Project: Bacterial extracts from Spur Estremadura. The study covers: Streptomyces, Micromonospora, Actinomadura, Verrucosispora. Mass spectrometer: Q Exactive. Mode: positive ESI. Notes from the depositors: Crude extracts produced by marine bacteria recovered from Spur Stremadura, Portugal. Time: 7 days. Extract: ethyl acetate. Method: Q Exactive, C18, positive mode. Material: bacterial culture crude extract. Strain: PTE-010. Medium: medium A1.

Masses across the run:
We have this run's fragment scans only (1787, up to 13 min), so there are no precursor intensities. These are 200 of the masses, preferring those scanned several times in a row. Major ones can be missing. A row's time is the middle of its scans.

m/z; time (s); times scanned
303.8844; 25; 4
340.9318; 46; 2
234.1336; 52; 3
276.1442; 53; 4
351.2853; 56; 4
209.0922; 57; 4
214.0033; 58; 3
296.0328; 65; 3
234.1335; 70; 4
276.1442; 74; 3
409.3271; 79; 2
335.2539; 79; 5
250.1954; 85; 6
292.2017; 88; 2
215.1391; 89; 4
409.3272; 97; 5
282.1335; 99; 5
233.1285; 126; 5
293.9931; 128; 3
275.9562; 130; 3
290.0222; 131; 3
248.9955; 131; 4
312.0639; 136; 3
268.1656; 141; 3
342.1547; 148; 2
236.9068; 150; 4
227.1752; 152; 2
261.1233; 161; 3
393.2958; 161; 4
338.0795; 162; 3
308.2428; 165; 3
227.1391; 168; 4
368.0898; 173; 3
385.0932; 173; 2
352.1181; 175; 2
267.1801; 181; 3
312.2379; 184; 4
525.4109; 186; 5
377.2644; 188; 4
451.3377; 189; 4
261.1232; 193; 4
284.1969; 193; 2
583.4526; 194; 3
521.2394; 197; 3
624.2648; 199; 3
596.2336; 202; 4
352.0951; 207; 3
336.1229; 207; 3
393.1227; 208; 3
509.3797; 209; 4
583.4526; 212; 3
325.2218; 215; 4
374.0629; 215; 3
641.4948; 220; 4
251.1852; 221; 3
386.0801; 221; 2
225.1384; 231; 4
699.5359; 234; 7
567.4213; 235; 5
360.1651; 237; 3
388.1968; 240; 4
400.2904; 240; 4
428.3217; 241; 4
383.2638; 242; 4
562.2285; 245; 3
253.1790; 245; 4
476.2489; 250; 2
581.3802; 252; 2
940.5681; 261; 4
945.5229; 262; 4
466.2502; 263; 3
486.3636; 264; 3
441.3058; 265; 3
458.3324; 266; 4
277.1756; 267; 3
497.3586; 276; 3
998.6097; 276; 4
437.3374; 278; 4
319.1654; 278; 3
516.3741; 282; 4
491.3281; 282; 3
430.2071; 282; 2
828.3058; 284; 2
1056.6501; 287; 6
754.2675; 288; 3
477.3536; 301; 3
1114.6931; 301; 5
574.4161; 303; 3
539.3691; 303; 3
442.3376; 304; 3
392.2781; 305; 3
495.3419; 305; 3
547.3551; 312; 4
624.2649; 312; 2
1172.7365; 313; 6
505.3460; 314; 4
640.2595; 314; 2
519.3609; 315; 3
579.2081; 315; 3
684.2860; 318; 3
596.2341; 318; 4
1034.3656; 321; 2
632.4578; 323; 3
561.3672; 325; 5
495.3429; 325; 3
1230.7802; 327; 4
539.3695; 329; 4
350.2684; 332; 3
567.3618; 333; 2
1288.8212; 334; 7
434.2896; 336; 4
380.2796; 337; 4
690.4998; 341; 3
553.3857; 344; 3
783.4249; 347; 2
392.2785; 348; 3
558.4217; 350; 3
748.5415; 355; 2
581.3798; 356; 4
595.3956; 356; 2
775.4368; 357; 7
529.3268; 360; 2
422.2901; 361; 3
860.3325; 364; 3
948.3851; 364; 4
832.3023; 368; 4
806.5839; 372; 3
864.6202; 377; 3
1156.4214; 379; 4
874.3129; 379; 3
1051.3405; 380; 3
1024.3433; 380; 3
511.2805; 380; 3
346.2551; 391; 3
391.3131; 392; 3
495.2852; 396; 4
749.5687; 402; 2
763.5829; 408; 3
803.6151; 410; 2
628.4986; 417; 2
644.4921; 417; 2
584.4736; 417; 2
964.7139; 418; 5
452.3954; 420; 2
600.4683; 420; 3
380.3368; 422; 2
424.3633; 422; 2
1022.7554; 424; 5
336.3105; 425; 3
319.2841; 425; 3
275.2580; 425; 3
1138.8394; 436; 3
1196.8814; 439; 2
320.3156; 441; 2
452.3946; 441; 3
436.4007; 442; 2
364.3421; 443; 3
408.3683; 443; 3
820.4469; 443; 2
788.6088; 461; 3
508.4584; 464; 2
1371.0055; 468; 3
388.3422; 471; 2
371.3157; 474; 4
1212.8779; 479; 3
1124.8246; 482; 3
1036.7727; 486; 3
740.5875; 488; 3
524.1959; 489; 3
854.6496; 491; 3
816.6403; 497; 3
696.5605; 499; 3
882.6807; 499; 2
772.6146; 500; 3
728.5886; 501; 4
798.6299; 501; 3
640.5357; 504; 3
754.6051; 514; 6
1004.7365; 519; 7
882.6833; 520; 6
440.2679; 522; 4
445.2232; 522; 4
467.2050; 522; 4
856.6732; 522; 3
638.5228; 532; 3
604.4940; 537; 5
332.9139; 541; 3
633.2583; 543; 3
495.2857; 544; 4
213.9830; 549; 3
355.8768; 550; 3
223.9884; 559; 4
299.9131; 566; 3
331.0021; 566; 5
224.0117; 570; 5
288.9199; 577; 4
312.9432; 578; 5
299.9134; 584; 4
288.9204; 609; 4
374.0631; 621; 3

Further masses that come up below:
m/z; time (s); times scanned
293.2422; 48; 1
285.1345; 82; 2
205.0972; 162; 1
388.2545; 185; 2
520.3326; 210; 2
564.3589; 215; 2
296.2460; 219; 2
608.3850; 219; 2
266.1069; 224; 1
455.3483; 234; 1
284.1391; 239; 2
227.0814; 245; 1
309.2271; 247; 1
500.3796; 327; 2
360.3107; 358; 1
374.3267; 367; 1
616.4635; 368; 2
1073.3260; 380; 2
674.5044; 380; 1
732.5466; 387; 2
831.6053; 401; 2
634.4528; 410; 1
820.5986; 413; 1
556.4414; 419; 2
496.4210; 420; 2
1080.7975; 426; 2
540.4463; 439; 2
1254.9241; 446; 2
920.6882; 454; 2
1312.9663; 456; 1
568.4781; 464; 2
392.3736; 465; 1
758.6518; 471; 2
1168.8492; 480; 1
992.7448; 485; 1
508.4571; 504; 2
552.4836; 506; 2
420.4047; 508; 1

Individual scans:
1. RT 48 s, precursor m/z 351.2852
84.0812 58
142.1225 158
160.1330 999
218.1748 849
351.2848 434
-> [M+H]+ of C17H38N2O5; best candidate, uncertain: CC(O)COC(C)CN(CCN(CC(C)O)CC(C)O)CC(C)O.
Assigned peaks:
84.0812: C5H10N+
142.1225: C8H16NO+
160.1330: C8H18NO2+
218.1748: C11H24NO3+
351.2848: C17H39N2O5+ (precursor)
Possible structures for C17H38N2O5 [M+H]+ (probability):
0.62 CC(O)COC(C)CN(CCN(CC(C)O)CC(C)O)CC(C)O
0.38 none of these

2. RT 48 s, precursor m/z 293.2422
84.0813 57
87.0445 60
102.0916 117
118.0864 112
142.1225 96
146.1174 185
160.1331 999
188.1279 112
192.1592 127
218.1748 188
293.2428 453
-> [M+H]+ of C14H32N2O4, probably Edetol, CC(O)CN(CCN(CC(C)O)CC(C)O)CC(C)O. Likely class: Organonitrogen compounds.
Assigned peaks:
84.0813: C5H10N+
87.0445: C4H7O2+
102.0916: C5H12NO+
118.0864: C5H12NO2+
142.1225: C8H16NO+
146.1174: C7H16NO2+ from *CN(CC(C)O)CC(C)O
160.1331: C8H18NO2+ from *CCN(CC(C)O)CC(C)O
192.1592: C9H22NO3+
218.1748: C11H24NO3+ (C3H9NO lost)
293.2428: C14H33N2O4+ (precursor)
Possible structures for C14H32N2O4 [M+H]+ (probability):
0.72 Edetol, CC(O)CN(CCN(CC(C)O)CC(C)O)CC(C)O
0.04 CCC(O)N(CCN(C(O)CC)C(O)CC)C(O)CC
0.24 none of these

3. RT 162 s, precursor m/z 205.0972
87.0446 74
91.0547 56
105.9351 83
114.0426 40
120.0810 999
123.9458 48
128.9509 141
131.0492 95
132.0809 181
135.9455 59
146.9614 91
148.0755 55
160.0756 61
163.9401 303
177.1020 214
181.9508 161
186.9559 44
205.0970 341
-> Tentatively O=C1CNC(=O)C(Cc2ccccc2)N1 or a related isomer (C11H12N2O2, [M+H]+).
Assigned peaks:
87.0446: C4H7O2+
91.0547: C7H7+
120.0810: C8H10N+ (C3H3NO2 lost)
131.0492: C9H7O+ (C2H6N2O lost)
132.0809: C9H10N+ (C2H3NO2 lost)
148.0755: C9H10NO+ (C2H3NO lost)
160.0756: C10H10NO+ (CH3NO lost)
177.1020: C10H13N2O+ (CO lost)
205.0970: C11H13N2O2+ (precursor)

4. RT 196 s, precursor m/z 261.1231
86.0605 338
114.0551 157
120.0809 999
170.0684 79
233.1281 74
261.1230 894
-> Formula C14H16N2O3, ion [M+H]+. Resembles cyclo(Phe-4-Hyp) (O=C1NC(Cc2ccccc2)C(=O)N2CC(O)CC12) but not peak for peak; possibly an isomer. The isomer cyclo(-L-Phe-D-6-Hyp) (O=C1C(Cc2ccccc2)NC(=O)C2(O)CCCN12) fits about as well.
Assigned peaks:
114.0551: C5H8NO2+
120.0809: C8H10N+
233.1281: C13H17N2O2+ (CO lost)
261.1230: C14H17N2O3+ (precursor)

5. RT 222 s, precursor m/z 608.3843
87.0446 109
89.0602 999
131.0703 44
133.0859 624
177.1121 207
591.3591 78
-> Tentative: HO-PEG13-OH (C26H54O14, [M+NH4]+), OCCOCCOCCOCCOCCOCCOCCOCCOCCOCCOCCOCCOCCO, or a close isomer.
Assigned peaks:
87.0446: C4H7O2+
89.0602: C4H9O2+
133.0859: C6H13O3+
177.1121: C8H17O4+

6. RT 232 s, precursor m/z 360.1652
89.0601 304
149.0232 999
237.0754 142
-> Tentatively bis[2-(2-hydroxyethoxy)ethyl] benzene-1,2-dicarboxylate, O=C(OCCOCCO)c1ccccc1C(=O)OCCOCCO or a related isomer (C16H22O8, [M+NH4]+).
Assigned peaks:
89.0601: C4H9O2+
149.0232: C8H5O3+
Possible structures for C16H22O8 [M+NH4]+ (probability):
0.30 bis[2-(2-hydroxyethoxy)ethyl] benzene-1,2-dicarboxylate, O=C(OCCOCCO)c1ccccc1C(=O)OCCOCCO
0.70 none of these

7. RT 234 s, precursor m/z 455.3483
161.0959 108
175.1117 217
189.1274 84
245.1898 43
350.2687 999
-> [M+H]+ of C25H46N2O5, probably 2,6-bis[[bis(2-hydroxyethyl)amino]methyl]-4-nonylphenol, CCCCCCCCCc1cc(CN(CCO)CCO)c(O)c(CN(CCO)CCO)c1.
Assigned peaks:
161.0959: C11H13O+
175.1117: C12H15O+
189.1274: C13H17O+
245.1898: C17H25O+
350.2687: C21H36NO3+ from *Cc1cc(CCCCCCCCC)cc(CN(CCO)CCO)c1O
Possible structures for C25H46N2O5 [M+H]+ (probability):
0.80 2,6-bis[[bis(2-hydroxyethyl)amino]methyl]-4-nonylphenol, CCCCCCCCCc1cc(CN(CCO)CCO)c(O)c(CN(CCO)CCO)c1
0.20 none of these

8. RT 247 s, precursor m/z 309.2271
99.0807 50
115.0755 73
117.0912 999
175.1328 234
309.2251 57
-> Tentatively PPG (5), CC(O)COC(C)COC(C)COC(C)COC(C)CO or a related isomer (C15H32O6, [M+H]+).
Assigned peaks:
99.0807: C6H11O+
115.0755: C6H11O2+
117.0912: C6H13O2+
175.1328: C9H19O3+
309.2251: C15H33O6+ (precursor)
Possible structures for C15H32O6 [M+H]+ (probability):
0.20 PPG (5), CC(O)COC(C)COC(C)COC(C)COC(C)CO
0.10 OCCCOCCCOCCCOCCCOCCCO
0.08 CC(O)COCC(C)OC(C)COCC(C)OC(C)CO
0.05 CC(O)COC(C)COCC(C)OCC(C)OCC(C)O
0.03 CC(O)COCC(C)OCC(C)OCC(C)OCC(C)O (in silico)
0.54 none of these

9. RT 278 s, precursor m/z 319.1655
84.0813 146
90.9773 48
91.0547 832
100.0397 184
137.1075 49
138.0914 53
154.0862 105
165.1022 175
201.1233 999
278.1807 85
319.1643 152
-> [M+H]+ of C17H22N2O4; best candidate, uncertain: Terragine B, O=C(Cc1ccccc1)N(O)CCCCCN1C(=O)CCC1=O.
Assigned peaks:
84.0813: C5H10N+
91.0547: C7H7+
100.0397: C4H6NO2+
137.1075: C8H13N2+
138.0914: C8H12NO+
154.0862: C8H12NO2+
165.1022: C9H13N2O+
201.1233: C9H17N2O3+
319.1643: C17H23N2O4+ (precursor)
Possible structures for C17H22N2O4 [M+H]+ (probability):
0.64 Terragine B, O=C(Cc1ccccc1)N(O)CCCCCN1C(=O)CCC1=O
0.36 none of these

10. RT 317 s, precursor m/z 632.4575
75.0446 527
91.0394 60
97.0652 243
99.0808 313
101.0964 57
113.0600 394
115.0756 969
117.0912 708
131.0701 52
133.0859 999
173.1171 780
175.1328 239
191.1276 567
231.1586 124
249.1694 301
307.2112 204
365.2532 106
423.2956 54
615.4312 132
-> Tentatively CC(O)COC(C)COC(C)COC(COCC(C)OCC(C)OC(C)CO)COCC(C)OCC(C)OC(C)CO or a related isomer (C30H62O12, [M+NH4]+).
Assigned peaks:
75.0446: C3H7O2+
91.0394: C3H7O3+
97.0652: C6H9O+
99.0808: C6H11O+
101.0964: C6H13O+
113.0600: C6H9O2+
115.0756: C6H11O2+
117.0912: C6H13O2+
131.0701: C6H11O3+
133.0859: C6H13O3+
173.1171: C9H17O3+
175.1328: C9H19O3+
191.1276: C9H19O4+
231.1586: C12H23O4+
249.1694: C12H25O5+
307.2112: C15H31O6+
615.4312: C30H63O12+ (NH3 lost)

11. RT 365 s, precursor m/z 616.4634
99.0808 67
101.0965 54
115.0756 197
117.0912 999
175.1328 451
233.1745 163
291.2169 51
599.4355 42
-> PPG (10), CC(O)COC(C)COC(C)COC(C)COC(C)COC(C)COC(C)COC(C)COC(C)COC(C)CO or a close isomer (C30H62O11, [M+NH4]+).
Assigned peaks:
99.0808: C6H11O+
101.0965: C6H13O+
115.0756: C6H11O2+
117.0912: C6H13O2+
175.1328: C9H19O3+
233.1745: C12H25O4+
291.2169: C15H31O5+
599.4355: C30H63O11+ (NH3 lost)
Possible structures for C30H62O11 [M+NH4]+ (probability):
0.48 PPG (10), CC(O)COC(C)COC(C)COC(C)COC(C)COC(C)COC(C)COC(C)COC(C)COC(C)CO
0.10 CC(O)COC(C)COC(C)COC(C)COC(C)COCC(C)OCC(C)OCC(C)OCC(C)OCC(C)O
0.42 none of these

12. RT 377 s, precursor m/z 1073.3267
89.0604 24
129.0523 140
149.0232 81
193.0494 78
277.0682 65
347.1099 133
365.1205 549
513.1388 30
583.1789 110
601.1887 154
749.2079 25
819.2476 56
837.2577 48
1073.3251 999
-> [M+Na]+ of C52H58O23, probably Cochphthester G, O=C(OCCOCCO)c1ccccc1C(=O)OCCOCCOC(=O)c1ccccc1C(=O)OCCOCCOC(=O)c1ccccc1C(=O)OCCOCCOC(=O)c1ccccc1C(=O)OCCOCCO.
Assigned peaks:
89.0604: C4H9O2+ from *CCOCCO
129.0523: C4H10NaO3+
149.0232: C8H5O3+
193.0494: C10H9O4+
277.0682: C12H14NaO6+
347.1099: C16H20NaO7+
365.1205: C16H22NaO8+
1073.3251: C52H58NaO23+ (precursor)
Possible structures for C52H58O23 [M+Na]+ (probability):
0.74 Cochphthester G, O=C(OCCOCCO)c1ccccc1C(=O)OCCOCCOC(=O)c1ccccc1C(=O)OCCOCCOC(=O)c1ccccc1C(=O)OCCOCCOC(=O)c1ccccc1C(=O)OCCOCCO
0.26 none of these

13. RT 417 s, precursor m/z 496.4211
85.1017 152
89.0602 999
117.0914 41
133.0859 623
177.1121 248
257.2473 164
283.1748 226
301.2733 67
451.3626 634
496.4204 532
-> Tentatively 3,6,9,12,15,18-Hexaoxadotriacontan-1-ol, CCCCCCCCCCCCCCOCCOCCOCCOCCOCCOCCO or a related isomer (C26H54O7, [M+NH4]+).
Assigned peaks:
85.1017: C6H13+
117.0914: C6H13O2+
257.2473: C16H33O2+
283.1748: C12H27O7+
451.3626: C24H51O7+ (C2H7N lost)
496.4204: C26H58NO7+ (precursor)

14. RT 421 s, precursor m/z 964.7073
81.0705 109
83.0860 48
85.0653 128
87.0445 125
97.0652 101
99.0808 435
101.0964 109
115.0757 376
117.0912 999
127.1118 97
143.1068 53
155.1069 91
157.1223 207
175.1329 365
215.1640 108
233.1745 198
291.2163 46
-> [M+NH4]+ of C48H98O17, probably CC(O)COC(C)COC(C)COC(C)COC(C)COC(C)COC(C)COC(C)COC(C)COC(C)COC(C)COC(C)COC(C)COC(C)COC(C)COC(C)CO.
Assigned peaks:
81.0705: C6H9+
83.0860: C6H11+
85.0653: C5H9O+
87.0445: C4H7O2+
97.0652: C6H9O+
99.0808: C6H11O+
101.0964: C6H13O+
115.0757: C6H11O2+
117.0912: C6H13O2+
127.1118: C8H15O+
143.1068: C8H15O2+
155.1069: C9H15O2+
157.1223: C9H17O2+
175.1329: C9H19O3+
215.1640: C12H23O3+
233.1745: C12H25O4+
291.2163: C15H31O5+
Possible structures for C48H98O17 [M+NH4]+ (probability):
0.73 CC(O)COC(C)COC(C)COC(C)COC(C)COC(C)COC(C)COC(C)COC(C)COC(C)COC(C)COC(C)COC(C)COC(C)COC(C)COC(C)CO
0.27 none of these

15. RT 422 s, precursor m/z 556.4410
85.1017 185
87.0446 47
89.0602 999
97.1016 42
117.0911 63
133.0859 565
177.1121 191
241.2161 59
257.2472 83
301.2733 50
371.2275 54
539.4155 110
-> Tentatively Octaethylene glycol monododecyl ether, CCCCCCCCCCCCOCCOCCOCCOCCOCCOCCOCCOCCO or a related isomer (C28H58O9, [M+NH4]+). Likely class: Organooxygen compounds.
Assigned peaks:
85.1017: C6H13+
87.0446: C4H7O2+
89.0602: C4H9O2+
97.1016: C7H13+
117.0911: C6H13O2+
133.0859: C6H13O3+
177.1121: C8H17O4+
241.2161: C15H29O2+
257.2472: C16H33O2+
301.2733: C18H37O3+
371.2275: C16H35O9+
539.4155: C28H59O9+ (NH3 lost)

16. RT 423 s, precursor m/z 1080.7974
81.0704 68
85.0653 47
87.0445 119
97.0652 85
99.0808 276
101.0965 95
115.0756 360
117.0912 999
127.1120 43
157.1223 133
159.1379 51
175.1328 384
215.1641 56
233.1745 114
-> [M+NH4]+ of C54H110O19; best candidate, uncertain: CC(O)COC(C)COC(C)COC(C)COC(C)COC(C)COC(C)COC(C)COC(C)COC(C)COC(C)COC(C)COC(C)COC(C)COC(C)COC(C)COC(C)COC(C)CO.
Assigned peaks:
81.0704: C6H9+
85.0653: C5H9O+
87.0445: C4H7O2+
97.0652: C6H9O+
99.0808: C6H11O+
101.0965: C6H13O+
115.0756: C6H11O2+
117.0912: C6H13O2+
127.1120: C8H15O+
157.1223: C9H17O2+
159.1379: C9H19O2+
175.1328: C9H19O3+
215.1641: C12H23O3+
233.1745: C12H25O4+
Possible structures for C54H110O19 [M+NH4]+ (probability):
0.64 CC(O)COC(C)COC(C)COC(C)COC(C)COC(C)COC(C)COC(C)COC(C)COC(C)COC(C)COC(C)COC(C)COC(C)COC(C)COC(C)COC(C)COC(C)CO
0.36 none of these

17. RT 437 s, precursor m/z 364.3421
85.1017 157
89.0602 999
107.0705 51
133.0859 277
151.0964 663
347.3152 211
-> Tentatively 2-[2-(2-tetradecoxyethoxy)ethoxy]ethanol, CCCCCCCCCCCCCCOCCOCCOCCO or a related isomer (C20H42O4, [M+NH4]+).
Assigned peaks:
85.1017: C6H13+
107.0705: C4H11O3+
151.0964: C6H15O4+
347.3152: C20H43O4+ (NH3 lost)

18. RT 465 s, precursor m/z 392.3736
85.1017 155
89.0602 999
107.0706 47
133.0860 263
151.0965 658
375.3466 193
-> Likely 2-[2-(2-hexadecoxyethoxy)ethoxy]ethanol, CCCCCCCCCCCCCCCCOCCOCCOCCO or a close isomer (C22H46O4, [M+NH4]+). Likely class: Organooxygen compounds.
Assigned peaks:
85.1017: C6H13+
107.0706: C4H11O3+
151.0965: C6H15O4+
375.3466: C22H47O4+ (NH3 lost)

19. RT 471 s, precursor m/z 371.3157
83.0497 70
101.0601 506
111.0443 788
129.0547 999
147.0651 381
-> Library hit: Di(2-ethylhexyl) adipate; C22H42O4; [M+H]+; CCCCC(CC)COC(=O)CCCCC(=O)OCC(CC)CCCC.
Assigned peaks:
83.0497: C5H7O+
101.0601: C5H9O2+
111.0443: C6H7O2+
129.0547: C6H9O3+
147.0651: C6H11O4+

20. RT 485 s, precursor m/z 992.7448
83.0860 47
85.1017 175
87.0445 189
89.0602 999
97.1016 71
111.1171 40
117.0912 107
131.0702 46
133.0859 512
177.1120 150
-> Tentatively CCCCCCCCCCCCCCCCCCOCCOCCOCCOCCOCCOCCOCCOCCOCCOCCOCCOCCOCCOCCOCCOCCO or a related isomer (C50H102O17, [M+NH4]+).
Assigned peaks:
83.0860: C6H11+
85.1017: C6H13+
87.0445: C4H7O2+
89.0602: C4H9O2+
97.1016: C7H13+
111.1171: C8H15+
117.0912: C6H13O2+
131.0702: C6H11O3+
133.0859: C6H13O3+
177.1120: C8H17O4+

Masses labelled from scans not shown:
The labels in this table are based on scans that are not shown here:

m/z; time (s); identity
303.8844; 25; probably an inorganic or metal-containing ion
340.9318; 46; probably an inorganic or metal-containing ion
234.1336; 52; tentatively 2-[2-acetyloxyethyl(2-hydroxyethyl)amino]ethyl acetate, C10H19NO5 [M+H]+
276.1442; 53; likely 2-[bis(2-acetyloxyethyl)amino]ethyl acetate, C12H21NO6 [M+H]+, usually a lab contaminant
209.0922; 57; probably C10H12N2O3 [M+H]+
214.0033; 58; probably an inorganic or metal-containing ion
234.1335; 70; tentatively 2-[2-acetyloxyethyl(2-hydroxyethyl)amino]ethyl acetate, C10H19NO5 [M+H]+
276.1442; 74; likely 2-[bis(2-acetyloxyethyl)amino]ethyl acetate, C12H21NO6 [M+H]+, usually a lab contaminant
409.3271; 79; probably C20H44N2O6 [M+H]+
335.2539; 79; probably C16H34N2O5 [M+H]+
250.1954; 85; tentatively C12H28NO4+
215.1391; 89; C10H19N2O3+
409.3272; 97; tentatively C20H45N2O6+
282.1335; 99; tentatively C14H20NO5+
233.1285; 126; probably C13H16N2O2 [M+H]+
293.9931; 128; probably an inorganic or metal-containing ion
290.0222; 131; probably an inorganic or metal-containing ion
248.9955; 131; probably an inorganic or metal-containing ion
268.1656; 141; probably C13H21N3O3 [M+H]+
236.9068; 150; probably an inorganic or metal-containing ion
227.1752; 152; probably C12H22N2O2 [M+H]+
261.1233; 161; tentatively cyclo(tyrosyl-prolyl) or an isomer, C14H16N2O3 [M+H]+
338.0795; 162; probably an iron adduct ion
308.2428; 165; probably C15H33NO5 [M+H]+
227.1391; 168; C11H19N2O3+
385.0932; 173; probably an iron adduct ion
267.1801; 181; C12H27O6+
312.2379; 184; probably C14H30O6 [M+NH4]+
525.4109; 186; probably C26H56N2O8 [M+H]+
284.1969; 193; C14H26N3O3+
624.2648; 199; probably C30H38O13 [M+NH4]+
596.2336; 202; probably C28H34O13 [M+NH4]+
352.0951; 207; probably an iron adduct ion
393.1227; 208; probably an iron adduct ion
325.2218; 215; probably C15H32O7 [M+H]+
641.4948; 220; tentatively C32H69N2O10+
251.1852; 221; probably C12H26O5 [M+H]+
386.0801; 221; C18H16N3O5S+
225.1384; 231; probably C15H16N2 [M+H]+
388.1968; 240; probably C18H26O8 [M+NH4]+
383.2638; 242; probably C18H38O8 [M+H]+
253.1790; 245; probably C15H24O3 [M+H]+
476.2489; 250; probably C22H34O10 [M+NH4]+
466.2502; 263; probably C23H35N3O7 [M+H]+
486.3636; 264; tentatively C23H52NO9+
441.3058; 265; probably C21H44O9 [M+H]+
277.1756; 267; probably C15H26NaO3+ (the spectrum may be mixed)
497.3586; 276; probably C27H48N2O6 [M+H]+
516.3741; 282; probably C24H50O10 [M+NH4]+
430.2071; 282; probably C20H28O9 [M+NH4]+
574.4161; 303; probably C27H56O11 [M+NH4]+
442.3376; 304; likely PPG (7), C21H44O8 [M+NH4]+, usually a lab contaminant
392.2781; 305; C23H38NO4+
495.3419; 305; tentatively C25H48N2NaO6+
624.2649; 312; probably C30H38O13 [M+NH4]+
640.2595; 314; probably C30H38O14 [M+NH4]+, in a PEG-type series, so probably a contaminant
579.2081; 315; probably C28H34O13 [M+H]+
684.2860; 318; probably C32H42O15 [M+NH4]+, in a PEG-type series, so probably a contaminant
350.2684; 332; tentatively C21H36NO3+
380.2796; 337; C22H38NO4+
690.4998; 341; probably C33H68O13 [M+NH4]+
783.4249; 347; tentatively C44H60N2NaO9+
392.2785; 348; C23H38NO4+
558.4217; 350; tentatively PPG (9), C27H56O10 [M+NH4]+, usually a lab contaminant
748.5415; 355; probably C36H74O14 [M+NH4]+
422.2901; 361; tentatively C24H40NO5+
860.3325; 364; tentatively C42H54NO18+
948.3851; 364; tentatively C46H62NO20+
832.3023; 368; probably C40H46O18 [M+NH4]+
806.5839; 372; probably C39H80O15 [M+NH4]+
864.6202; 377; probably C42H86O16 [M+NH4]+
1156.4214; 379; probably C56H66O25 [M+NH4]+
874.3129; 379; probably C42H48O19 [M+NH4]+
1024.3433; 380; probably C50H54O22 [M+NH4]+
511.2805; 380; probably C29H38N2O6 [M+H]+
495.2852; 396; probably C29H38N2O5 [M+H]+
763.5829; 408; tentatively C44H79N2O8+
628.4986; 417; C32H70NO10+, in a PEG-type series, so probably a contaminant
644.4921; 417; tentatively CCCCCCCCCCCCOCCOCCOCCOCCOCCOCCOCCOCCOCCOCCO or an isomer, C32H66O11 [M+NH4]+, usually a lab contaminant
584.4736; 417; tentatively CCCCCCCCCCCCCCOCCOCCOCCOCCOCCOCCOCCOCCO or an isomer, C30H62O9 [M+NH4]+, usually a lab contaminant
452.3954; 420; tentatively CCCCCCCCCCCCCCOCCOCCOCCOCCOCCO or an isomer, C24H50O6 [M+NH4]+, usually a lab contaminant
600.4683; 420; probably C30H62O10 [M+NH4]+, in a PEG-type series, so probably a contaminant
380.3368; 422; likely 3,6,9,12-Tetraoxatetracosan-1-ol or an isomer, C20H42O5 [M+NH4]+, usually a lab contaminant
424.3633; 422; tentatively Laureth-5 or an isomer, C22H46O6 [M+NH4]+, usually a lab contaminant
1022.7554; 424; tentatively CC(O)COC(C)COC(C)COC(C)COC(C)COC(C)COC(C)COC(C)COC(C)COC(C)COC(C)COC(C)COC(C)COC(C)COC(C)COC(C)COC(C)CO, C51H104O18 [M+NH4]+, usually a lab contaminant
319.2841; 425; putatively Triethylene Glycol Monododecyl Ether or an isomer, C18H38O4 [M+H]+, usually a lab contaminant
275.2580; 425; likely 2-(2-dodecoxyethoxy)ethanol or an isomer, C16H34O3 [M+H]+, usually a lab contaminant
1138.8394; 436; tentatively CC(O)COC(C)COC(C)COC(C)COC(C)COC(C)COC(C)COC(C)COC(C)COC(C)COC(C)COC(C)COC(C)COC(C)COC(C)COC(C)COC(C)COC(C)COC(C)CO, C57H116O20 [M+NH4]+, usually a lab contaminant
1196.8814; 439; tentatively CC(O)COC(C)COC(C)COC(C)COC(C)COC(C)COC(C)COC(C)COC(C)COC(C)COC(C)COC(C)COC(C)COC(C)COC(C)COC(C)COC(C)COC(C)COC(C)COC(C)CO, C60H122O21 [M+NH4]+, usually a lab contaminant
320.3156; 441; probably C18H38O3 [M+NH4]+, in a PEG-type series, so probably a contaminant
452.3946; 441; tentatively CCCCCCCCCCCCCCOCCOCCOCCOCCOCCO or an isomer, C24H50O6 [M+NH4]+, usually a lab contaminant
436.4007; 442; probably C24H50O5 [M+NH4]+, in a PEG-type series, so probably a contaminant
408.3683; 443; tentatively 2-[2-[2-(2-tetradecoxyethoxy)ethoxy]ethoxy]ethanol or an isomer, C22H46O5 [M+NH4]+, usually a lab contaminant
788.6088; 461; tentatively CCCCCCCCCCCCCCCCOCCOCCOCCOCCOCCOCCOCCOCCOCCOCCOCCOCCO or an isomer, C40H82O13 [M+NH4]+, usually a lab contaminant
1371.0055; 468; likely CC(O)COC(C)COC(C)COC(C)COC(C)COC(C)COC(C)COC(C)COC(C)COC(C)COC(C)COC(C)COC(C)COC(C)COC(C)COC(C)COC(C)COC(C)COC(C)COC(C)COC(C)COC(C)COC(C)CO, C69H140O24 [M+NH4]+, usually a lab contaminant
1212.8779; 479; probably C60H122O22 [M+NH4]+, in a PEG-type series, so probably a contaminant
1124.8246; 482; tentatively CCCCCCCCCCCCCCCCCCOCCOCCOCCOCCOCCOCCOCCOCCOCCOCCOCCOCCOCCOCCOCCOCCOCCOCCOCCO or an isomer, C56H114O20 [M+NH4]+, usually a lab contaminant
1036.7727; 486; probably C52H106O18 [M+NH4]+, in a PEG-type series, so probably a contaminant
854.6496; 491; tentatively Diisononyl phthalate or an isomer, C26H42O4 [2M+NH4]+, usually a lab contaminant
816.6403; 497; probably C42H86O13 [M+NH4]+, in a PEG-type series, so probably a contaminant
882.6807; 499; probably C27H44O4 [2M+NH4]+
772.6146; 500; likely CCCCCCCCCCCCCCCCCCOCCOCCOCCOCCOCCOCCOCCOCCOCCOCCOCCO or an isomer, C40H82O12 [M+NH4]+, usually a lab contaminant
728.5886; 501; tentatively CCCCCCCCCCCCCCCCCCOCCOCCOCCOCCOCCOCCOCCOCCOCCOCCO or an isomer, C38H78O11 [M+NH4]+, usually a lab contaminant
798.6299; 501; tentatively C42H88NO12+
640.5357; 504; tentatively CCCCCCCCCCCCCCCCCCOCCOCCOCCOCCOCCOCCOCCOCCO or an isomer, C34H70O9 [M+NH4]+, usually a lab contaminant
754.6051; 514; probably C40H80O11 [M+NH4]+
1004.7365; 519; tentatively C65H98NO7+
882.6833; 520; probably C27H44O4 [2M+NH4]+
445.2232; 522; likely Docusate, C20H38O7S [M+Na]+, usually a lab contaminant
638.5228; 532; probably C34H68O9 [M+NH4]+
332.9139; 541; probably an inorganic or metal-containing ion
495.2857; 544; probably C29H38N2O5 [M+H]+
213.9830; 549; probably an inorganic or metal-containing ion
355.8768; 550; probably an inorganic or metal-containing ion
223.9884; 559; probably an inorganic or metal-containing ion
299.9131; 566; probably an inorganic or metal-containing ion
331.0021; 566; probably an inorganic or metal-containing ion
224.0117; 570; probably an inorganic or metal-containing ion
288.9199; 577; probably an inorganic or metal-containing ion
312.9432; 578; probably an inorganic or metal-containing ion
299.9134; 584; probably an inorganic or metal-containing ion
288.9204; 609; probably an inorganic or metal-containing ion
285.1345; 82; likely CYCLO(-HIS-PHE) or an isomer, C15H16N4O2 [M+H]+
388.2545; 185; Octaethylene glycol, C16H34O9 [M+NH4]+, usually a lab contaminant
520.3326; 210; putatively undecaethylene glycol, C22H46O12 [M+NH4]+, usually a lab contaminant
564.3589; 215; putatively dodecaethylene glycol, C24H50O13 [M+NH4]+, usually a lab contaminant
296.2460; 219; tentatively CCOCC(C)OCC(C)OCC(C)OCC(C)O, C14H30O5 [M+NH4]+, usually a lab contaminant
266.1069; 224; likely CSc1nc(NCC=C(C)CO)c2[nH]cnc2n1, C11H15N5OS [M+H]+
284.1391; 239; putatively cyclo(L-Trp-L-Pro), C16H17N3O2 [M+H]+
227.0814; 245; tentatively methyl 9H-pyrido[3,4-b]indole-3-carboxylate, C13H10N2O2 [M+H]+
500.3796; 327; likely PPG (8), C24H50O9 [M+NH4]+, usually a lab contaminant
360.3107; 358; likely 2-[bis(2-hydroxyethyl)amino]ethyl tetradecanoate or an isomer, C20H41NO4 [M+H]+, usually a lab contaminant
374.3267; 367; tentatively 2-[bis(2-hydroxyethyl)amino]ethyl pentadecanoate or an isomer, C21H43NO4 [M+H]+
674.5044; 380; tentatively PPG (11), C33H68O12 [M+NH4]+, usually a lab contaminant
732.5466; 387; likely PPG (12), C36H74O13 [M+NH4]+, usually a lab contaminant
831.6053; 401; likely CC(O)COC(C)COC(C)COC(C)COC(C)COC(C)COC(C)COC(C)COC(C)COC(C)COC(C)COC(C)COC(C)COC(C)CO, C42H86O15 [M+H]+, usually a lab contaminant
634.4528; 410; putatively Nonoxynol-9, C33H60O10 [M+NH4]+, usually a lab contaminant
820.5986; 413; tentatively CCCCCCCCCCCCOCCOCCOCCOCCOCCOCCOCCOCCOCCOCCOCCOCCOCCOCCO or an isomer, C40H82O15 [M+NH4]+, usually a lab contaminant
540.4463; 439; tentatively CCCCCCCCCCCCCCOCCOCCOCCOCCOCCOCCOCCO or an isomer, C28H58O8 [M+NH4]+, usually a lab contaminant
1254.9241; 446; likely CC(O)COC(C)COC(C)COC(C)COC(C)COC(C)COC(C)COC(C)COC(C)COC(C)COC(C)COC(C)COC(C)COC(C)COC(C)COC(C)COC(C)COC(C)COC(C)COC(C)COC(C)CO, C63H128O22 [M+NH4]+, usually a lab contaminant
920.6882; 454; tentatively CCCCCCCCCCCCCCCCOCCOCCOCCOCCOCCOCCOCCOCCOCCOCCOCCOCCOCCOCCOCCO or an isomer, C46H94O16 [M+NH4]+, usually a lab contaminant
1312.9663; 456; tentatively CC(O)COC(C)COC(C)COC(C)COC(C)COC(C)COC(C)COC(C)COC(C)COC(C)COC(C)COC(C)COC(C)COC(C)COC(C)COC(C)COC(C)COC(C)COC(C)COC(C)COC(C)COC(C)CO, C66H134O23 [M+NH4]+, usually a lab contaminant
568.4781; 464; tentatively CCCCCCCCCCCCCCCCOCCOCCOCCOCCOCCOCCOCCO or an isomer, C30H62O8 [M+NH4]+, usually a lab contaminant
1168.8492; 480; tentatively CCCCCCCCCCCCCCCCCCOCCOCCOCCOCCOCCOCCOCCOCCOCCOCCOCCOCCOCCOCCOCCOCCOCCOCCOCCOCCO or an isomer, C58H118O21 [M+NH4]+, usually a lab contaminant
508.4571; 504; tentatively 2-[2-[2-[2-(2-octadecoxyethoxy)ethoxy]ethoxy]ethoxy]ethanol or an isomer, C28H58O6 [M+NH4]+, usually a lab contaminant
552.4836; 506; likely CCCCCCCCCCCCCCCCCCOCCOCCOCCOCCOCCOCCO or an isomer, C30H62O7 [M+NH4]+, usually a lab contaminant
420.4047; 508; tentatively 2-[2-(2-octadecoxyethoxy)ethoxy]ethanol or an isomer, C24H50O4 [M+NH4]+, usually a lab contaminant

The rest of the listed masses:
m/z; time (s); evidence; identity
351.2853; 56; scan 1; tentatively CC(O)COC(C)CN(CCN(CC(C)O)CC(C)O)CC(C)O, C17H38N2O5 [M+H]+, usually a lab contaminant
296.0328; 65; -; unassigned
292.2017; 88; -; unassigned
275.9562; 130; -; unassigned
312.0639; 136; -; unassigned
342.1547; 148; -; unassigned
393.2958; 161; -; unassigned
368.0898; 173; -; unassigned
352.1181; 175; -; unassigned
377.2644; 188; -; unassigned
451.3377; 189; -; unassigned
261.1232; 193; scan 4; tentatively cyclo(Phe-4-Hyp) or an isomer, C14H16N2O3 [M+H]+
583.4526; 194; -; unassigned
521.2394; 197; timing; probably [2M+H]+ of the molecule that gives 261.1232 (tentatively cyclo(Phe-4-Hyp) or an isomer)
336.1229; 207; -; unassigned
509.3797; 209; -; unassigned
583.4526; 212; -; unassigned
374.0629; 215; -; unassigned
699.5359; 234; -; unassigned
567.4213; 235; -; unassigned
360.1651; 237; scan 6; tentatively bis[2-(2-hydroxyethoxy)ethyl] benzene-1,2-dicarboxylate or an isomer, C16H22O8 [M+NH4]+, usually a lab contaminant
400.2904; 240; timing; probably [M+NH4]+ of the molecule that gives 383.2638 (C18H38O8)
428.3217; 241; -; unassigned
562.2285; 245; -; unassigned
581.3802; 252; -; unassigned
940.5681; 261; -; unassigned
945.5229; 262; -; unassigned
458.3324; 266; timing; probably [M+NH4]+ of the molecule that gives 441.3058 (C21H44O9)
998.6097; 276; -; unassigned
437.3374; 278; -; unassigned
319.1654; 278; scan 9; tentatively Terragine B, C17H22N2O4 [M+H]+
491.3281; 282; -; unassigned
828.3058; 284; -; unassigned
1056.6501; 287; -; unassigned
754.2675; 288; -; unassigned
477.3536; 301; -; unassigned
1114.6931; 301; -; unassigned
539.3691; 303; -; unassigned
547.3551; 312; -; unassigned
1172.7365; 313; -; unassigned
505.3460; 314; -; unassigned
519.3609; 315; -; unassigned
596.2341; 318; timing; probably [M+NH4]+ of the molecule that gives 579.2081 (C28H34O13)
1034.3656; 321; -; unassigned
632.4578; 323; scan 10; tentatively CC(O)COC(C)COC(C)COC(COCC(C)OCC(C)OC(C)CO)COCC(C)OCC(C)OC(C)CO or an isomer, C30H62O12 [M+NH4]+, usually a lab contaminant
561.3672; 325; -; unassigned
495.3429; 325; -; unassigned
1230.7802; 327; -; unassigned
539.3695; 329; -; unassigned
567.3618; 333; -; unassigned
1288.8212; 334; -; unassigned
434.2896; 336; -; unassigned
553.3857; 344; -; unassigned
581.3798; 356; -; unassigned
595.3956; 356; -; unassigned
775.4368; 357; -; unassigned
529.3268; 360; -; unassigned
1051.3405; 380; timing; probably [M+H]+ of the molecule that gives 1073.3260 (likely Cochphthester G)
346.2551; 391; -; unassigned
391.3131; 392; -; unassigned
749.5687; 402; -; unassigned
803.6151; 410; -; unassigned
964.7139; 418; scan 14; likely CC(O)COC(C)COC(C)COC(C)COC(C)COC(C)COC(C)COC(C)COC(C)COC(C)COC(C)COC(C)COC(C)COC(C)COC(C)COC(C)CO, C48H98O17 [M+NH4]+, usually a lab contaminant
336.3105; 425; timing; probably [M+NH4]+ of the molecule that gives 319.2841 (putatively Triethylene Glycol Monododecyl Ether or an isomer), usually a lab contaminant
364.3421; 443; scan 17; tentatively 2-[2-(2-tetradecoxyethoxy)ethoxy]ethanol or an isomer, C20H42O4 [M+NH4]+, usually a lab contaminant
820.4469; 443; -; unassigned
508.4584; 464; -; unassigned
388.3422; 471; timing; probably [M+NH4]+ of the molecule that gives 371.3157 (putatively Di(2-ethylhexyl) adipate), usually a lab contaminant
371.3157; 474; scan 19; putatively Di(2-ethylhexyl) adipate, C22H42O4 [M+H]+, usually a lab contaminant
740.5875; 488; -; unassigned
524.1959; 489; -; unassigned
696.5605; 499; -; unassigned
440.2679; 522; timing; probably [M+NH4]+ of the molecule that gives 445.2232 (likely Docusate), usually a lab contaminant
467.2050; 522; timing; probably [M+2Na-H]+ of the molecule that gives 445.2232 (likely Docusate), usually a lab contaminant
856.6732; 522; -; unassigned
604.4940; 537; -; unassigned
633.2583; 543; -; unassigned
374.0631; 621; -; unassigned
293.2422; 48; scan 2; likely Edetol, C14H32N2O4 [M+H]+, usually a lab contaminant
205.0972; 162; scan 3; tentatively O=C1CNC(=O)C(Cc2ccccc2)N1 or an isomer, C11H12N2O2 [M+H]+
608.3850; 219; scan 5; tentatively HO-PEG13-OH or an isomer, C26H54O14 [M+NH4]+, usually a lab contaminant
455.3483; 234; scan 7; likely 2,6-bis[[bis(2-hydroxyethyl)amino]methyl]-4-nonylphenol, C25H46N2O5 [M+H]+
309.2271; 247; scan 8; tentatively PPG (5) or an isomer, C15H32O6 [M+H]+, usually a lab contaminant
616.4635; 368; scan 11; PPG (10) or an isomer, C30H62O11 [M+NH4]+, usually a lab contaminant
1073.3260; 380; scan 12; likely Cochphthester G, C52H58O23 [M+Na]+
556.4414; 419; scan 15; tentatively Octaethylene glycol monododecyl ether or an isomer, C28H58O9 [M+NH4]+, usually a lab contaminant
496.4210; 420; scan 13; tentatively 3,6,9,12,15,18-Hexaoxadotriacontan-1-ol or an isomer, C26H54O7 [M+NH4]+, usually a lab contaminant
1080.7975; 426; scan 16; tentatively CC(O)COC(C)COC(C)COC(C)COC(C)COC(C)COC(C)COC(C)COC(C)COC(C)COC(C)COC(C)COC(C)COC(C)COC(C)COC(C)COC(C)COC(C)CO, C54H110O19 [M+NH4]+, usually a lab contaminant
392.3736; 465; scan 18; likely 2-[2-(2-hexadecoxyethoxy)ethoxy]ethanol or an isomer, C22H46O4 [M+NH4]+, usually a lab contaminant
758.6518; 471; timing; probably [2M+NH4]+ of the molecule that gives 371.3157 (putatively Di(2-ethylhexyl) adipate), usually a lab contaminant
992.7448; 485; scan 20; tentatively CCCCCCCCCCCCCCCCCCOCCOCCOCCOCCOCCOCCOCCOCCOCCOCCOCCOCCOCCOCCOCCOCCO or an isomer, C50H102O17 [M+NH4]+, usually a lab contaminant

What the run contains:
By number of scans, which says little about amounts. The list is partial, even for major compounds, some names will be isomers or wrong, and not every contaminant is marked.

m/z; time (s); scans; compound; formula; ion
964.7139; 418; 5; likely CC(O)COC(C)COC(C)COC(C)COC(C)COC(C)COC(C)COC(C)COC(C)COC(C)COC(C)COC(C)COC(C)COC(C)COC(C)COC(C)CO, usually a lab contaminant; C48H98O17; [M+NH4]+
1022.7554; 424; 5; tentatively CC(O)COC(C)COC(C)COC(C)COC(C)COC(C)COC(C)COC(C)COC(C)COC(C)COC(C)COC(C)COC(C)COC(C)COC(C)COC(C)COC(C)CO, usually a lab contaminant; C51H104O18; [M+NH4]+
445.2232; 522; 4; likely Docusate, usually a lab contaminant; C20H38O7S; [M+Na]+
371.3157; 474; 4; putatively Di(2-ethylhexyl) adipate, usually a lab contaminant; C22H42O4; [M+H]+
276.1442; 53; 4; likely 2-[bis(2-acetyloxyethyl)amino]ethyl acetate, usually a lab contaminant; C12H21NO6; [M+H]+
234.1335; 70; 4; tentatively 2-[2-acetyloxyethyl(2-hydroxyethyl)amino]ethyl acetate; C10H19NO5; [M+H]+
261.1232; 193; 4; tentatively cyclo(Phe-4-Hyp) or an isomer; C14H16N2O3; [M+H]+
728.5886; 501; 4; tentatively CCCCCCCCCCCCCCCCCCOCCOCCOCCOCCOCCOCCOCCOCCOCCOCCO or an isomer, usually a lab contaminant; C38H78O11; [M+NH4]+
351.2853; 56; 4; tentatively CC(O)COC(C)CN(CCN(CC(C)O)CC(C)O)CC(C)O, usually a lab contaminant; C17H38N2O5; [M+H]+
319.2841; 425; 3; putatively Triethylene Glycol Monododecyl Ether or an isomer, usually a lab contaminant; C18H38O4; [M+H]+
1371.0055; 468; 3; likely CC(O)COC(C)COC(C)COC(C)COC(C)COC(C)COC(C)COC(C)COC(C)COC(C)COC(C)COC(C)COC(C)COC(C)COC(C)COC(C)COC(C)COC(C)COC(C)COC(C)COC(C)COC(C)COC(C)CO, usually a lab contaminant; C69H140O24; [M+NH4]+
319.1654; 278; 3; tentatively Terragine B; C17H22N2O4; [M+H]+
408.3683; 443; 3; tentatively 2-[2-[2-(2-tetradecoxyethoxy)ethoxy]ethoxy]ethanol or an isomer, usually a lab contaminant; C22H46O5; [M+NH4]+
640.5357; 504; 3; tentatively CCCCCCCCCCCCCCCCCCOCCOCCOCCOCCOCCOCCOCCOCCO or an isomer, usually a lab contaminant; C34H70O9; [M+NH4]+
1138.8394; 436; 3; tentatively CC(O)COC(C)COC(C)COC(C)COC(C)COC(C)COC(C)COC(C)COC(C)COC(C)COC(C)COC(C)COC(C)COC(C)COC(C)COC(C)COC(C)COC(C)COC(C)CO, usually a lab contaminant; C57H116O20; [M+NH4]+
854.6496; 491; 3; tentatively Diisononyl phthalate or an isomer, usually a lab contaminant; C26H42O4; [2M+NH4]+
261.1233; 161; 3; tentatively cyclo(tyrosyl-prolyl) or an isomer; C14H16N2O3; [M+H]+
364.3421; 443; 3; tentatively 2-[2-(2-tetradecoxyethoxy)ethoxy]ethanol or an isomer, usually a lab contaminant; C20H42O4; [M+NH4]+
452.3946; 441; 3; tentatively CCCCCCCCCCCCCCOCCOCCOCCOCCOCCO or an isomer, usually a lab contaminant; C24H50O6; [M+NH4]+
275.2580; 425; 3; likely 2-(2-dodecoxyethoxy)ethanol or an isomer, usually a lab contaminant; C16H34O3; [M+H]+
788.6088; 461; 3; tentatively CCCCCCCCCCCCCCCCOCCOCCOCCOCCOCCOCCOCCOCCOCCOCCOCCOCCO or an isomer, usually a lab contaminant; C40H82O13; [M+NH4]+
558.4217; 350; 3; tentatively PPG (9), usually a lab contaminant; C27H56O10; [M+NH4]+
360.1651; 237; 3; tentatively bis[2-(2-hydroxyethoxy)ethyl] benzene-1,2-dicarboxylate or an isomer, usually a lab contaminant; C16H22O8; [M+NH4]+
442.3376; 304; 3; likely PPG (7), usually a lab contaminant; C21H44O8; [M+NH4]+
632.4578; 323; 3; tentatively CC(O)COC(C)COC(C)COC(COCC(C)OCC(C)OC(C)CO)COCC(C)OCC(C)OC(C)CO or an isomer, usually a lab contaminant; C30H62O12; [M+NH4]+
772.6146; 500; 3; likely CCCCCCCCCCCCCCCCCCOCCOCCOCCOCCOCCOCCOCCOCCOCCOCCOCCO or an isomer, usually a lab contaminant; C40H82O12; [M+NH4]+
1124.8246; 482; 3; tentatively CCCCCCCCCCCCCCCCCCOCCOCCOCCOCCOCCOCCOCCOCCOCCOCCOCCOCCOCCOCCOCCOCCOCCOCCOCCO or an isomer, usually a lab contaminant; C56H114O20; [M+NH4]+
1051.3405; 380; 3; likely Cochphthester G; C52H58O23; probably [M+H]+
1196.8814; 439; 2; tentatively CC(O)COC(C)COC(C)COC(C)COC(C)COC(C)COC(C)COC(C)COC(C)COC(C)COC(C)COC(C)COC(C)COC(C)COC(C)COC(C)COC(C)COC(C)COC(C)COC(C)CO, usually a lab contaminant; C60H122O21; [M+NH4]+
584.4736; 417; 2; tentatively CCCCCCCCCCCCCCOCCOCCOCCOCCOCCOCCOCCOCCO or an isomer, usually a lab contaminant; C30H62O9; [M+NH4]+
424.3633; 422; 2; tentatively Laureth-5 or an isomer, usually a lab contaminant; C22H46O6; [M+NH4]+
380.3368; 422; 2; likely 3,6,9,12-Tetraoxatetracosan-1-ol or an isomer, usually a lab contaminant; C20H42O5; [M+NH4]+
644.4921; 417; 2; tentatively CCCCCCCCCCCCOCCOCCOCCOCCOCCOCCOCCOCCOCCOCCO or an isomer, usually a lab contaminant; C32H66O11; [M+NH4]+
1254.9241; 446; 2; likely CC(O)COC(C)COC(C)COC(C)COC(C)COC(C)COC(C)COC(C)COC(C)COC(C)COC(C)COC(C)COC(C)COC(C)COC(C)COC(C)COC(C)COC(C)COC(C)COC(C)COC(C)CO, usually a lab contaminant; C63H128O22; [M+NH4]+
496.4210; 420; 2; tentatively 3,6,9,12,15,18-Hexaoxadotriacontan-1-ol or an isomer, usually a lab contaminant; C26H54O7; [M+NH4]+
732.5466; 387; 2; likely PPG (12), usually a lab contaminant; C36H74O13; [M+NH4]+
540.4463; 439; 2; tentatively CCCCCCCCCCCCCCOCCOCCOCCOCCOCCOCCOCCO or an isomer, usually a lab contaminant; C28H58O8; [M+NH4]+
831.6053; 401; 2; likely CC(O)COC(C)COC(C)COC(C)COC(C)COC(C)COC(C)COC(C)COC(C)COC(C)COC(C)COC(C)COC(C)COC(C)CO, usually a lab contaminant; C42H86O15; [M+H]+
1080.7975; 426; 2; tentatively CC(O)COC(C)COC(C)COC(C)COC(C)COC(C)COC(C)COC(C)COC(C)COC(C)COC(C)COC(C)COC(C)COC(C)COC(C)COC(C)COC(C)COC(C)CO, usually a lab contaminant; C54H110O19; [M+NH4]+
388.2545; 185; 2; Octaethylene glycol, usually a lab contaminant; C16H34O9; [M+NH4]+
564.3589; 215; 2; putatively dodecaethylene glycol, usually a lab contaminant; C24H50O13; [M+NH4]+
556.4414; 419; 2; tentatively Octaethylene glycol monododecyl ether or an isomer, usually a lab contaminant; C28H58O9; [M+NH4]+
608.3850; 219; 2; tentatively HO-PEG13-OH or an isomer, usually a lab contaminant; C26H54O14; [M+NH4]+
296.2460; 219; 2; tentatively CCOCC(C)OCC(C)OCC(C)OCC(C)O, usually a lab contaminant; C14H30O5; [M+NH4]+
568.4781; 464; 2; tentatively CCCCCCCCCCCCCCCCOCCOCCOCCOCCOCCOCCOCCO or an isomer, usually a lab contaminant; C30H62O8; [M+NH4]+
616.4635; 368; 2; PPG (10) or an isomer, usually a lab contaminant; C30H62O11; [M+NH4]+
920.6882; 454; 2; tentatively CCCCCCCCCCCCCCCCOCCOCCOCCOCCOCCOCCOCCOCCOCCOCCOCCOCCOCCOCCOCCO or an isomer, usually a lab contaminant; C46H94O16; [M+NH4]+
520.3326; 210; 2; putatively undecaethylene glycol, usually a lab contaminant; C22H46O12; [M+NH4]+
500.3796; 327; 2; likely PPG (8), usually a lab contaminant; C24H50O9; [M+NH4]+
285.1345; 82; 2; likely CYCLO(-HIS-PHE) or an isomer; C15H16N4O2; [M+H]+
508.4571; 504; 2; tentatively 2-[2-[2-[2-(2-octadecoxyethoxy)ethoxy]ethoxy]ethoxy]ethanol or an isomer, usually a lab contaminant; C28H58O6; [M+NH4]+
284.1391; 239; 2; putatively cyclo(L-Trp-L-Pro); C16H17N3O2; [M+H]+
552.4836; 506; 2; likely CCCCCCCCCCCCCCCCCCOCCOCCOCCOCCOCCOCCO or an isomer, usually a lab contaminant; C30H62O7; [M+NH4]+
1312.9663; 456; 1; tentatively CC(O)COC(C)COC(C)COC(C)COC(C)COC(C)COC(C)COC(C)COC(C)COC(C)COC(C)COC(C)COC(C)COC(C)COC(C)COC(C)COC(C)COC(C)COC(C)COC(C)COC(C)COC(C)CO, usually a lab contaminant; C66H134O23; [M+NH4]+
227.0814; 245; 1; tentatively methyl 9H-pyrido[3,4-b]indole-3-carboxylate; C13H10N2O2; [M+H]+
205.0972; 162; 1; tentatively O=C1CNC(=O)C(Cc2ccccc2)N1 or an isomer; C11H12N2O2; [M+H]+
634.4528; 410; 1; putatively Nonoxynol-9, usually a lab contaminant; C33H60O10; [M+NH4]+
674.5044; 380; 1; tentatively PPG (11), usually a lab contaminant; C33H68O12; [M+NH4]+
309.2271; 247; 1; tentatively PPG (5) or an isomer, usually a lab contaminant; C15H32O6; [M+H]+
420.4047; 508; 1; tentatively 2-[2-(2-octadecoxyethoxy)ethoxy]ethanol or an isomer, usually a lab contaminant; C24H50O4; [M+NH4]+
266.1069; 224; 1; likely CSc1nc(NCC=C(C)CO)c2[nH]cnc2n1; C11H15N5OS; [M+H]+
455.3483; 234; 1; likely 2,6-bis[[bis(2-hydroxyethyl)amino]methyl]-4-nonylphenol; C25H46N2O5; [M+H]+
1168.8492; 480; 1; tentatively CCCCCCCCCCCCCCCCCCOCCOCCOCCOCCOCCOCCOCCOCCOCCOCCOCCOCCOCCOCCOCCOCCOCCOCCOCCOCCO or an isomer, usually a lab contaminant; C58H118O21; [M+NH4]+
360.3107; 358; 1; likely 2-[bis(2-hydroxyethyl)amino]ethyl tetradecanoate or an isomer, usually a lab contaminant; C20H41NO4; [M+H]+
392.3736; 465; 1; likely 2-[2-(2-hexadecoxyethoxy)ethoxy]ethanol or an isomer, usually a lab contaminant; C22H46O4; [M+NH4]+
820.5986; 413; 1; tentatively CCCCCCCCCCCCOCCOCCOCCOCCOCCOCCOCCOCCOCCOCCOCCOCCOCCOCCO or an isomer, usually a lab contaminant; C40H82O15; [M+NH4]+
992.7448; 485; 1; tentatively CCCCCCCCCCCCCCCCCCOCCOCCOCCOCCOCCOCCOCCOCCOCCOCCOCCOCCOCCOCCOCCOCCO or an isomer, usually a lab contaminant; C50H102O17; [M+NH4]+
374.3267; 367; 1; tentatively 2-[bis(2-hydroxyethyl)amino]ethyl pentadecanoate or an isomer; C21H43NO4; [M+H]+
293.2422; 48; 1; likely Edetol, usually a lab contaminant; C14H32N2O4; [M+H]+